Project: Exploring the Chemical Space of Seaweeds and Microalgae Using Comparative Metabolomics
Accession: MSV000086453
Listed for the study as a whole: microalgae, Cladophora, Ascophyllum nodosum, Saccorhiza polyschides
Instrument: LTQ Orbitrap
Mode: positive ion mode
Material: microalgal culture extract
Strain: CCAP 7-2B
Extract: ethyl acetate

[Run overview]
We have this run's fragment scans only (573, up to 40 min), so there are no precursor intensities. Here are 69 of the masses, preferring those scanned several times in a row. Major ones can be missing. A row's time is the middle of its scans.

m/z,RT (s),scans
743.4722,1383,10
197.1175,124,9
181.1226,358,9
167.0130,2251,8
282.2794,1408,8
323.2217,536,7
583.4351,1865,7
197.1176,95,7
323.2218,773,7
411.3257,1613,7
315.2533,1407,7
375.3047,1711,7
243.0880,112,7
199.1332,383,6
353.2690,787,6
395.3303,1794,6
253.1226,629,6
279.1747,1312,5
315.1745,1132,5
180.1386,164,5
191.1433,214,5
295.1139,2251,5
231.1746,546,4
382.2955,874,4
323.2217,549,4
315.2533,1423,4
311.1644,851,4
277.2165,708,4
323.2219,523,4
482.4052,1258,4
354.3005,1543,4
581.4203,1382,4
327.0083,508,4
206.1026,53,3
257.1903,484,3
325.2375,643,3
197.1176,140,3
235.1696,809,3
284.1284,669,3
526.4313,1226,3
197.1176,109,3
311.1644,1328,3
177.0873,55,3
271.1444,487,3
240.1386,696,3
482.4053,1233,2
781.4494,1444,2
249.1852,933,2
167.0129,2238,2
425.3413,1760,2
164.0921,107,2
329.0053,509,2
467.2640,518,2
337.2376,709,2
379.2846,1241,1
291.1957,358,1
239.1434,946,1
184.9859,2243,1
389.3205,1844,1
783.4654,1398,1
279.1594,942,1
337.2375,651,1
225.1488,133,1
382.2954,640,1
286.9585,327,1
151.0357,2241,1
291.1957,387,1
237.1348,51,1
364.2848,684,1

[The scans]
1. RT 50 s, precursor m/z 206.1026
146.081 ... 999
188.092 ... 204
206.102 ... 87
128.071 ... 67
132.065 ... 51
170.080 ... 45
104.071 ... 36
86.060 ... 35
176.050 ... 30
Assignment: Likely formula C8H15NO5 ([M+H]+, ion C8H16NO5+). Estimated probability 0.89. Class: Carboxylic acids and derivatives.
Peak formulas, by exact mass:
- m/z 128.071 C6H10NO2+ loss of C2H6O3
- m/z 132.065 C5H10NO3+ loss of C3H6O2
- m/z 146.081 C6H12NO3+ loss of C2H4O2
- m/z 170.080 C8H12NO3+ loss of 2 H2O
- m/z 188.092 C8H14NO4+ loss of H2O
- m/z 206.102 C8H16NO5+ (precursor)
Ranked candidates for C8H15NO5 [M+H]+:
- 3-[2-carboxyethyl(2-hydroxyethyl)amino]propanoic acid, O=C(O)CCN(CCO)CCC(=O)O, p=13%
- COC(=O)CN(CCO)CC(=O)OC, p=4%
- other, p=83%

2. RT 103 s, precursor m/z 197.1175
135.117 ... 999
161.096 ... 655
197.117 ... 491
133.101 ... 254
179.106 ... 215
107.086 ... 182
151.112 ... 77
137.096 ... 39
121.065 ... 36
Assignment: C11H16O3, [M+H]+: Loliolide or an isomer (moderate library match). CC1(C)CC(O)CC2(C)OC(=O)C=C12. (Organoheterocyclic compounds / Benzofurans).
Peak formulas, by exact mass:
- m/z 107.086 C8H11+ loss of C3H6O3
- m/z 121.065 C8H9O+ loss of C3H8O2
- m/z 133.101 C10H13+ loss of CH2O2 + H2O
- m/z 135.117 C10H15+ loss of CH2O3
- m/z 137.096 C9H13O+ loss of C2H4O2
- m/z 151.112 C10H15O+ loss of CH2O2
- m/z 161.096 C11H13O+ loss of 2 H2O
- m/z 179.106 C11H15O2+ loss of H2O
- m/z 197.117 C11H17O3+ (precursor)

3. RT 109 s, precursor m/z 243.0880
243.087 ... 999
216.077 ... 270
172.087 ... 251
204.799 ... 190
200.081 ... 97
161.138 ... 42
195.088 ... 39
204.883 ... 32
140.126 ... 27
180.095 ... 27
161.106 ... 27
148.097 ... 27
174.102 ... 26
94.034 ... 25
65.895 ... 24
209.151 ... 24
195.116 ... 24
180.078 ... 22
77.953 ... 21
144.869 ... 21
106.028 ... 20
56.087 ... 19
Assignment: [M+H]+ of C12H10N4O2, probably lumichrome, Cc1cc2nc3[nH]c(=O)[nH]c(=O)c3nc2cc1C. Estimated probability 0.84. Class: Pteridines and derivatives.
Peak formulas, by exact mass:
- m/z 106.028 C6H4NO+
- m/z 172.087 C10H10N3+ loss of C2HNO2
- m/z 200.081 C11H10N3O+ loss of HNCO
- m/z 216.077 C11H10N3O2+ loss of HCN
- m/z 243.087 C12H11N4O2+ (precursor)
Ranked candidates for C12H10N4O2 [M+H]+:
- lumichrome, Cc1cc2nc3[nH]c(=O)[nH]c(=O)c3nc2cc1C, p=84%
- other, p=16%

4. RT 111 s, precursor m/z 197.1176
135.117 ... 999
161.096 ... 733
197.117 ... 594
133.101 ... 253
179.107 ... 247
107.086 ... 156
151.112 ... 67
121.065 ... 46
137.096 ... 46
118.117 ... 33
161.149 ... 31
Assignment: C11H16O3, [M+H]+: Loliolide or an isomer (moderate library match). CC1(C)CC(O)CC2(C)OC(=O)C=C12. (Benzofurans).
Peak formulas, by exact mass:
- m/z 107.086 C8H11+ loss of C3H6O3
- m/z 121.065 C8H9O+ loss of C3H8O2
- m/z 133.101 C10H13+ loss of CH2O2 + H2O
- m/z 135.117 C10H15+ loss of CH2O3
- m/z 137.096 C9H13O+ loss of C2H4O2
- m/z 151.112 C10H15O+ loss of CH2O2
- m/z 161.096 C11H13O+ loss of 2 H2O
- m/z 179.107 C11H15O2+ loss of H2O
- m/z 197.117 C11H17O3+ (precursor)

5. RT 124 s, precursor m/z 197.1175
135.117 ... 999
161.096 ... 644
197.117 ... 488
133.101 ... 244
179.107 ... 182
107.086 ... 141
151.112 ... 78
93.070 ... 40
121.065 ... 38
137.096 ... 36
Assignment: Neutral formula C11H16O3 ([M+H]+); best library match Loliolide, SMILES CC1(C)CC(O)CC2(C)OC(=O)C=C12. Belongs to Organoheterocyclic compounds / Benzofurans.
Peak formulas, by exact mass:
- m/z 93.070 C7H9+
- m/z 107.086 C8H11+ loss of C3H6O3
- m/z 121.065 C8H9O+ loss of C3H8O2
- m/z 133.101 C10H13+ loss of CH2O2 + H2O
- m/z 135.117 C10H15+ loss of CH2O3
- m/z 137.096 C9H13O+ loss of C2H4O2
- m/z 151.112 C10H15O+ loss of CH2O2
- m/z 161.096 C11H13O+ loss of 2 H2O
- m/z 179.107 C11H15O2+ loss of H2O
- m/z 197.117 C11H17O3+ (precursor)

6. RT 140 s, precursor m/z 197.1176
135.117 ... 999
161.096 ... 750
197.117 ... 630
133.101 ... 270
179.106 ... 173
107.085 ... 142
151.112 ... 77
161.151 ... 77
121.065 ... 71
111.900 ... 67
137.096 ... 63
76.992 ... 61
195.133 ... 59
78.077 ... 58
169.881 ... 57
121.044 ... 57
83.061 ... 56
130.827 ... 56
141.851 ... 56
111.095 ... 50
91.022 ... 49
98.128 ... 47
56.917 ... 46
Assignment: Formula C11H16O3, ion [M+H]+. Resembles Loliolide (CC1(C)CC(O)CC2(C)OC(=O)C=C12) but not peak for peak; possibly an isomer. Belongs to Benzofurans.
Peak formulas, by exact mass:
- m/z 107.085 C8H11+ loss of C3H6O3
- m/z 121.065 C8H9O+ loss of C3H8O2
- m/z 133.101 C10H13+ loss of CH2O2 + H2O
- m/z 135.117 C10H15+ loss of CH2O3
- m/z 137.096 C9H13O+ loss of C2H4O2
- m/z 151.112 C10H15O+ loss of CH2O2
- m/z 161.096 C11H13O+ loss of 2 H2O
- m/z 179.106 C11H15O2+ loss of H2O
- m/z 197.117 C11H17O3+ (precursor)

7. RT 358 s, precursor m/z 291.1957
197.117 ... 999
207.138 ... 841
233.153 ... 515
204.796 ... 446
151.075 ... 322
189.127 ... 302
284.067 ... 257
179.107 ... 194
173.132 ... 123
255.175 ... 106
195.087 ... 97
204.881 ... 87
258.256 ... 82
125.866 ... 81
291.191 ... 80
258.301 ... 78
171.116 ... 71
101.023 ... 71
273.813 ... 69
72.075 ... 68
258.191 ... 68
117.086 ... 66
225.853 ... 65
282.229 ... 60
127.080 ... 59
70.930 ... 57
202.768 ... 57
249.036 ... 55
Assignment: Likely formula C18H26O3 ([M+H]+, ion C18H27O3+). Estimated probability 0.83.
Peak formulas, by exact mass:
- m/z 101.023 C4H5O3+
- m/z 151.075 C9H11O2+
- m/z 171.116 C13H15+
- m/z 173.132 C13H17+
- m/z 179.107 C11H15O2+
- m/z 189.127 C13H17O+
- m/z 197.117 C11H17O3+ loss of C7H10
- m/z 207.138 C13H19O2+ loss of C5H8O
- m/z 233.153 C15H21O2+ loss of C3H6O
- m/z 255.175 C18H23O+ loss of 2 H2O

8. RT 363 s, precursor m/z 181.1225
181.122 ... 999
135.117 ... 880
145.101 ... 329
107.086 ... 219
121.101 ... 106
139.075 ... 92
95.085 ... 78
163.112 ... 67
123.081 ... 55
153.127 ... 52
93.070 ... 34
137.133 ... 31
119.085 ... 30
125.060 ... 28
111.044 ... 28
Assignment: [M+H]+, C11H16O2, CC1(C)CCCC2(C)OC(=O)C=C12, Dihydroactinidiolide [level 2] Isomers are not excluded. Compound class: Organoheterocyclic compounds / Benzofurans.
Peak formulas, by exact mass:
- m/z 93.070 C7H9+ loss of C4H8O2
- m/z 95.085 C7H11+ loss of C4H6O2
- m/z 107.086 C8H11+ loss of C3H6O2
- m/z 119.085 C9H11+ loss of C2H6O2
- m/z 121.101 C9H13+ loss of C2H4O2
- m/z 123.081 C8H11O+ loss of C3H6O
- m/z 125.060 C7H9O2+ loss of C4H8
- m/z 135.117 C10H15+ loss of CH2O2
- m/z 137.133 C10H17+ loss of CO2
- m/z 139.075 C8H11O2+ loss of C3H6
- m/z 145.101 C11H13+ loss of 2 H2O
- m/z 153.127 C10H17O+ loss of CO
- m/z 163.112 C11H15O+ loss of H2O
- m/z 181.122 C11H17O2+ (precursor)

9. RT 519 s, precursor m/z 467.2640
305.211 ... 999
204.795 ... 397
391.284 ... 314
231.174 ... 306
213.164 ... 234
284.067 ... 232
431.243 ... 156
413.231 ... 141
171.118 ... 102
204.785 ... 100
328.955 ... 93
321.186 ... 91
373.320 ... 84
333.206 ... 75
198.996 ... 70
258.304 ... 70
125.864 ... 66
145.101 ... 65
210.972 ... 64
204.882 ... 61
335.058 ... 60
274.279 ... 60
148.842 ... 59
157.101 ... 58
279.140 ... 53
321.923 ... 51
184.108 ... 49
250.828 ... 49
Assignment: Likely formula C25H38O8 ([M+H]+, ion C25H39O8+). Estimated probability 0.72.
Peak formulas, by exact mass:
- m/z 145.101 C11H13+
- m/z 157.101 C12H13+
- m/z 171.118 C13H15+
- m/z 213.164 C16H21+
- m/z 231.174 C16H23O+
- m/z 305.211 C19H29O3+
- m/z 321.186 C22H25O2+
- m/z 333.206 C20H29O4+
- m/z 431.243 C25H35O6+ loss of 2 H2O

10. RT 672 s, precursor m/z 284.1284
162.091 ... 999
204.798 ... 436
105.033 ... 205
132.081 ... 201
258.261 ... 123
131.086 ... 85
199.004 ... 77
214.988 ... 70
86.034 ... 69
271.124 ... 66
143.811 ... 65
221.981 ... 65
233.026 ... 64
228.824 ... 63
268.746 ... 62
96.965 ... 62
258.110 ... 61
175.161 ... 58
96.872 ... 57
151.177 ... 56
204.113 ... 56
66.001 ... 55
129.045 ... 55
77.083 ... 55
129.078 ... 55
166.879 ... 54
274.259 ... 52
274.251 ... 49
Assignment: Likely formula C17H17NO3 ([M+H]+, ion C17H18NO3+). Estimated probability 0.82.
Peak formulas, by exact mass:
- m/z 105.033 C7H5O+
- m/z 131.086 C10H11+
- m/z 132.081 C9H10N+
- m/z 162.091 C10H12NO+

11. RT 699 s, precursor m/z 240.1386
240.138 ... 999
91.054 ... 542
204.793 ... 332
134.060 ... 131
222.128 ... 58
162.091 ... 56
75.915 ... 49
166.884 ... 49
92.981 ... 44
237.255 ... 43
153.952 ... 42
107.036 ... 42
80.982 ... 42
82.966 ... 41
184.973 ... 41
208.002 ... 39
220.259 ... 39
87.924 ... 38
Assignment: Likely formula C16H17NO ([M+H]+, ion C16H18NO+). Estimated probability 0.81.
Peak formulas, by exact mass:
- m/z 91.054 C7H7+
- m/z 134.060 C8H8NO+
- m/z 162.091 C10H12NO+ loss of C6H6
- m/z 222.128 C16H16N+ loss of H2O
- m/z 240.138 C16H18NO+ (precursor)

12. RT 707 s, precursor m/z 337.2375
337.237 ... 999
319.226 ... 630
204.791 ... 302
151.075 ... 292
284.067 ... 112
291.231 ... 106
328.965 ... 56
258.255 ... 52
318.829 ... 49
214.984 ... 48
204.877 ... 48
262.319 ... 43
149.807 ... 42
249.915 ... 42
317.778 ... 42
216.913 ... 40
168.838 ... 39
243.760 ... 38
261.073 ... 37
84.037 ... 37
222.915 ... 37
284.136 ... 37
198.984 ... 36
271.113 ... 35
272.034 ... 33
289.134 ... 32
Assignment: Likely formula C20H32O4 ([M+H]+, ion C20H33O4+). Estimated probability 0.81.
Peak formulas, by exact mass:
- m/z 151.075 C9H11O2+
- m/z 319.226 C20H31O3+ loss of H2O
- m/z 337.237 C20H33O4+ (precursor)

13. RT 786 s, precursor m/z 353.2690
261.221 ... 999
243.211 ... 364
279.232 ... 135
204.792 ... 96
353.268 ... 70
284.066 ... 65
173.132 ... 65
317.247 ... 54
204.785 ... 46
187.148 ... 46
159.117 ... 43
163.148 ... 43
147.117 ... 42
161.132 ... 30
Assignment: Likely formula C21H36O4 ([M+H]+, ion C21H37O4+). Estimated probability 0.89. Class: Glycerolipids.
Peak formulas, by exact mass:
- m/z 147.117 C11H15+
- m/z 159.117 C12H15+
- m/z 163.148 C12H19+
- m/z 173.132 C13H17+
- m/z 187.148 C14H19+
- m/z 243.211 C18H27+
- m/z 261.221 C18H29O+ loss of C3H8O3
- m/z 279.232 C18H31O2+ loss of C3H6O2
- m/z 317.247 C21H33O2+ loss of 2 H2O
- m/z 353.268 C21H37O4+ (precursor)

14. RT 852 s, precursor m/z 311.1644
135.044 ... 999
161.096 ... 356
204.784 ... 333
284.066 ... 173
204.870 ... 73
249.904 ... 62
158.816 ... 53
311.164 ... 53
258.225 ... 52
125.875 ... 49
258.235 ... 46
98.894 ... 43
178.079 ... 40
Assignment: [M+H]+ of C20H22O3, probably Avobenzone, COc1ccc(C(=O)CC(=O)c2ccc(C(C)(C)C)cc2)cc1. Estimated probability 0.89. Class: Linear 1,3-diarylpropanoids.
Peak formulas, by exact mass:
- m/z 135.044 C8H7O2+ methylenedioxybenzyl or methoxybenzoyl
- m/z 161.096 C11H13O+ from *C(=O)c1ccc(C(C)(C)C)cc1
- m/z 311.164 C20H23O3+ (precursor)
Ranked candidates for C20H22O3 [M+H]+:
- Avobenzone, COc1ccc(C(=O)CC(=O)c2ccc(C(C)(C)C)cc2)cc1, p=89%
- other, p=11%

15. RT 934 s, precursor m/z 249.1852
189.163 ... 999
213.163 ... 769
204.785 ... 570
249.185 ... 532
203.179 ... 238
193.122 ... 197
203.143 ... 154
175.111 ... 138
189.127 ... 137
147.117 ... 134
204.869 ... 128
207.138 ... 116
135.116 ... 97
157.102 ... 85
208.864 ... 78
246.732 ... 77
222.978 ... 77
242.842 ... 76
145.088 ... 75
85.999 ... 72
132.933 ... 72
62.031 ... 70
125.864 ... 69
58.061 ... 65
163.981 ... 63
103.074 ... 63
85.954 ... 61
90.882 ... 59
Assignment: Likely formula C16H24O2 ([M+H]+, ion C16H25O2+). Estimated probability 0.73.
Peak formulas, by exact mass:
- m/z 135.116 C10H15+
- m/z 147.117 C11H15+
- m/z 175.111 C12H15O+ loss of C4H10O
- m/z 189.127 C13H17O+ loss of C3H8O
- m/z 189.163 C14H21+ loss of C2H4O2
- m/z 193.122 C12H17O2+ loss of C4H8
- m/z 203.143 C14H19O+ loss of C2H6O
- m/z 203.179 C15H23+ loss of CH2O2
- m/z 207.138 C13H19O2+ loss of C3H6
- m/z 213.163 C16H21+ loss of 2 H2O
- m/z 249.185 C16H25O2+ (precursor)

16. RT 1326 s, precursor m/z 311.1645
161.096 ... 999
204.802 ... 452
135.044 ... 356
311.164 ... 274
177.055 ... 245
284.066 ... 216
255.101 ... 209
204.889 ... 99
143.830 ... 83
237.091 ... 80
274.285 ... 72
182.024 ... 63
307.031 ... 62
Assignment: [M+H]+ of C20H22O3; best candidate, uncertain: Avobenzone, COc1ccc(C(=O)CC(=O)c2ccc(C(C)(C)C)cc2)cc1. Estimated probability 0.66. Class: Linear 1,3-diarylpropanoids.
Peak formulas, by exact mass:
- m/z 135.044 C8H7O2+
- m/z 161.096 C11H13O+
- m/z 177.055 C10H9O3+
- m/z 237.091 C16H13O2+ loss of C4H10O
- m/z 255.101 C16H15O3+ loss of C4H8
- m/z 311.164 C20H23O3+ (precursor)
Ranked candidates for C20H22O3 [M+H]+:
- Avobenzone, COc1ccc(C(=O)CC(=O)c2ccc(C(C)(C)C)cc2)cc1, p=66%
- 1-(4-tert-butylphenyl)-3-(3-methoxyphenyl)propane-1,3-dione, COc1cccc(C(=O)CC(=O)c2ccc(C(C)(C)C)cc2)c1, p=4%
- other, p=30%

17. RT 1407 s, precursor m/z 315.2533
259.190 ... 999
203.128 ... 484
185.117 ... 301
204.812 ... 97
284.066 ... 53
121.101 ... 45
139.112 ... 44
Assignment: Tentative: Dibutyl sebacate (C18H34O4, [M+H]+), CCCCOC(=O)CCCCCCCCC(=O)OCCCC, or a close isomer. Belongs to Fatty Acyls.
Peak formulas, by exact mass:
- m/z 121.101 C9H13+
- m/z 139.112 C9H15O+
- m/z 185.117 C10H17O3+
- m/z 203.128 C10H19O4+
- m/z 259.190 C14H27O4+ loss of C4H8

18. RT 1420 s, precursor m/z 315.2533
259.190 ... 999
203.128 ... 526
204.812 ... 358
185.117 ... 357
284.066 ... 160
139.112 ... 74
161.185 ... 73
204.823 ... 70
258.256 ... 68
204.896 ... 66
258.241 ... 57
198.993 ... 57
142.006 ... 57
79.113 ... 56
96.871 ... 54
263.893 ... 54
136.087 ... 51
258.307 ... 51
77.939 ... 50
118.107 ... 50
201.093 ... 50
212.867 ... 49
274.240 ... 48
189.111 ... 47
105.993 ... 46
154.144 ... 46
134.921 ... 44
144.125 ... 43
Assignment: [M+H]+ of C18H34O4; best candidate, uncertain: Dibutyl sebacate, CCCCOC(=O)CCCCCCCCC(=O)OCCCC. Estimated probability 0.61. Class: Fatty Acyls.
Peak formulas, by exact mass:
- m/z 139.112 C9H15O+
- m/z 185.117 C10H17O3+
- m/z 203.128 C10H19O4+
- m/z 259.190 C14H27O4+ loss of C4H8
Ranked candidates for C18H34O4 [M+H]+:
- Dibutyl sebacate, CCCCOC(=O)CCCCCCCCC(=O)OCCCC, p=61%
- 10-octoxy-10-oxodecanoic acid, CCCCCCCCOC(=O)CCCCCCCCC(=O)O, p=4%
- other, p=35%

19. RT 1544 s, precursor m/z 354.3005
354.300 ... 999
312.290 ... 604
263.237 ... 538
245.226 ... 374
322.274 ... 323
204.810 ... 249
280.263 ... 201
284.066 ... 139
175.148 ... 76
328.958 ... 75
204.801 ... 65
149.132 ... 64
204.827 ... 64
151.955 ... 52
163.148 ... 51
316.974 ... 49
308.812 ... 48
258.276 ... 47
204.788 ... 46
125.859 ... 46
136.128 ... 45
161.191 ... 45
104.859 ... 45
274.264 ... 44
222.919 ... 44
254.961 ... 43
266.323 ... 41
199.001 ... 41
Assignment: Likely formula C21H39NO3 ([M+H]+, ion C21H40NO3+). Estimated probability 0.91. Class: Fatty Acyls.
Peak formulas, by exact mass:
- m/z 149.132 C11H17+
- m/z 163.148 C12H19+
- m/z 175.148 C13H19+
- m/z 245.226 C18H29+
- m/z 263.237 C18H31O+ loss of C3H9NO2
- m/z 280.263 C18H34NO+ loss of C3H6O2
- m/z 312.290 C19H38NO2+ loss of C2H2O
- m/z 322.274 C20H36NO2+ loss of CH4O
- m/z 354.300 C21H40NO3+ (precursor)

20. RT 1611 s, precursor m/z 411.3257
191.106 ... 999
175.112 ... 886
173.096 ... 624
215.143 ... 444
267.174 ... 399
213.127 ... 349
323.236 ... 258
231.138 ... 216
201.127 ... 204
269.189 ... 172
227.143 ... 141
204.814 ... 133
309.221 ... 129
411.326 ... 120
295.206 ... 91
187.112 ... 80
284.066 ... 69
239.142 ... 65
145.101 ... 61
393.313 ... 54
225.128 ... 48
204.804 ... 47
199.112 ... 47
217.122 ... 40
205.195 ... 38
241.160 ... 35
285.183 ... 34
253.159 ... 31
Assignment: Likely formula C28H42O2 ([M+H]+, ion C28H43O2+). Estimated probability 0.76.
Peak formulas, by exact mass:
- m/z 145.101 C11H13+
- m/z 173.096 C12H13O+
- m/z 175.112 C12H15O+
- m/z 187.112 C13H15O+
- m/z 191.106 C12H15O2+
- m/z 199.112 C14H15O+
- m/z 201.127 C14H17O+
- m/z 213.127 C15H17O+
- m/z 215.143 C15H19O+
- m/z 217.122 C14H17O2+
- m/z 225.128 C16H17O+
- m/z 227.143 C16H19O+
- m/z 231.138 C15H19O2+
- m/z 239.142 C17H19O+
- m/z 267.174 C19H23O+
- m/z 269.189 C19H25O+
- m/z 295.206 C21H27O+
- m/z 309.221 C22H29O+
- m/z 323.236 C23H31O+ loss of C5H12O
- m/z 411.326 C28H43O2+ (precursor)
Ranked candidates:
- CC(C)C(C)C=CC(C)C1CCC2C3=C(CCC21C)C1(C)CCC(O)CC1=CC3=O as [M+H]+, p=38%
- Ergosterol peroxide, CC(C)C(C)C=CC(C)C1CCC2C1(C)CCC1C23C=CC2(CC(O)CCC12C)OO3 as [M+H-H2O]+, p=4%
- other, p=58%

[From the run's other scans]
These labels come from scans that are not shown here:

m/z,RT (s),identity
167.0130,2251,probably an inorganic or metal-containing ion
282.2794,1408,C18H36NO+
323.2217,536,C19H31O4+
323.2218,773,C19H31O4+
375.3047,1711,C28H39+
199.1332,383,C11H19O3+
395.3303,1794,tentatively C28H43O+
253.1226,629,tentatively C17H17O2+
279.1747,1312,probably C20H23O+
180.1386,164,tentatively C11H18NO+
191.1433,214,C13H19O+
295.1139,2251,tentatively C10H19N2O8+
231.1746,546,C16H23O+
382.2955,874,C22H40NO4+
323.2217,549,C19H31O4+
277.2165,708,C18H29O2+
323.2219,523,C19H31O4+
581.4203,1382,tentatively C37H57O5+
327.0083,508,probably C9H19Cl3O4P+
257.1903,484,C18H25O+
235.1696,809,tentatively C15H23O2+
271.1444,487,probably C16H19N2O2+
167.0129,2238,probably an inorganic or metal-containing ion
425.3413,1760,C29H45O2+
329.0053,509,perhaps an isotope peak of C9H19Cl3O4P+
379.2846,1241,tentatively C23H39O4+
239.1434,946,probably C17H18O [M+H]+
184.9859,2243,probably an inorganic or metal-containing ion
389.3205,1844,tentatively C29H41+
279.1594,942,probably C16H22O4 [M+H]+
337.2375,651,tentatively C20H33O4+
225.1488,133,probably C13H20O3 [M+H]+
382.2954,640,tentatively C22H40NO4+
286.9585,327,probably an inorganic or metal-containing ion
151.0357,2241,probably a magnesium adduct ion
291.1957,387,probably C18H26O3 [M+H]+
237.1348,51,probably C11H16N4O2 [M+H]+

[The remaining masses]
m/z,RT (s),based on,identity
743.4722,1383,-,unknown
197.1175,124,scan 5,"putatively Loliolide, C11H16O3 [M+H]+"
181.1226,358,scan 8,"putatively Dihydroactinidiolide, C11H16O2 [M+H]+"
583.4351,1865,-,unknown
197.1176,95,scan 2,"tentatively Loliolide or an isomer, C11H16O3 [M+H]+"
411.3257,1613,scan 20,probably C28H42O2 [M+H]+
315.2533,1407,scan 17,"tentatively Dibutyl sebacate or an isomer, C18H34O4 [M+H]+, usually a lab contaminant"
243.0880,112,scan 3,"likely lumichrome, C12H10N4O2 [M+H]+"
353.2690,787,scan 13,probably C21H36O4 [M+H]+
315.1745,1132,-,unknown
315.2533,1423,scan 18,"tentatively Dibutyl sebacate, C18H34O4 [M+H]+, usually a lab contaminant"
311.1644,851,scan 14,"likely Avobenzone, C20H22O3 [M+H]+"
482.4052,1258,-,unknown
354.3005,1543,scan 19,probably C21H39NO3 [M+H]+
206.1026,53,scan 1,probably C8H15NO5 [M+H]+
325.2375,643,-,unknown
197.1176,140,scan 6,"tentatively Loliolide or an isomer, C11H16O3 [M+H]+"
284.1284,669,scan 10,probably C17H17NO3 [M+H]+
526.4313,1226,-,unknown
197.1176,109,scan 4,"tentatively Loliolide or an isomer, C11H16O3 [M+H]+"
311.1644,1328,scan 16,"tentatively Avobenzone, C20H22O3 [M+H]+"
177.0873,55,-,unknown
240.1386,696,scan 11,probably C16H17NO [M+H]+
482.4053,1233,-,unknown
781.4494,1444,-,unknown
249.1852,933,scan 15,probably C16H24O2 [M+H]+
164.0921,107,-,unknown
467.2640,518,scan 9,probably C25H38O8 [M+H]+
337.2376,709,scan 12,probably C20H32O4 [M+H]+
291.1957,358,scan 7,probably C18H26O3 [M+H]+
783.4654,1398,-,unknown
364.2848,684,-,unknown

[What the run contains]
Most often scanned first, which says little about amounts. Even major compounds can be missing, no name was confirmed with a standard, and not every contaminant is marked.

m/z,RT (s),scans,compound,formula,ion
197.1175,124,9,putatively Loliolide,C11H16O3,[M+H]+
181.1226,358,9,putatively Dihydroactinidiolide,C11H16O2,[M+H]+
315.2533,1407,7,"tentatively Dibutyl sebacate or an isomer, usually a lab contaminant",C18H34O4,[M+H]+
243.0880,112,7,likely lumichrome,C12H10N4O2,[M+H]+
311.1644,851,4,likely Avobenzone,C20H22O3,[M+H]+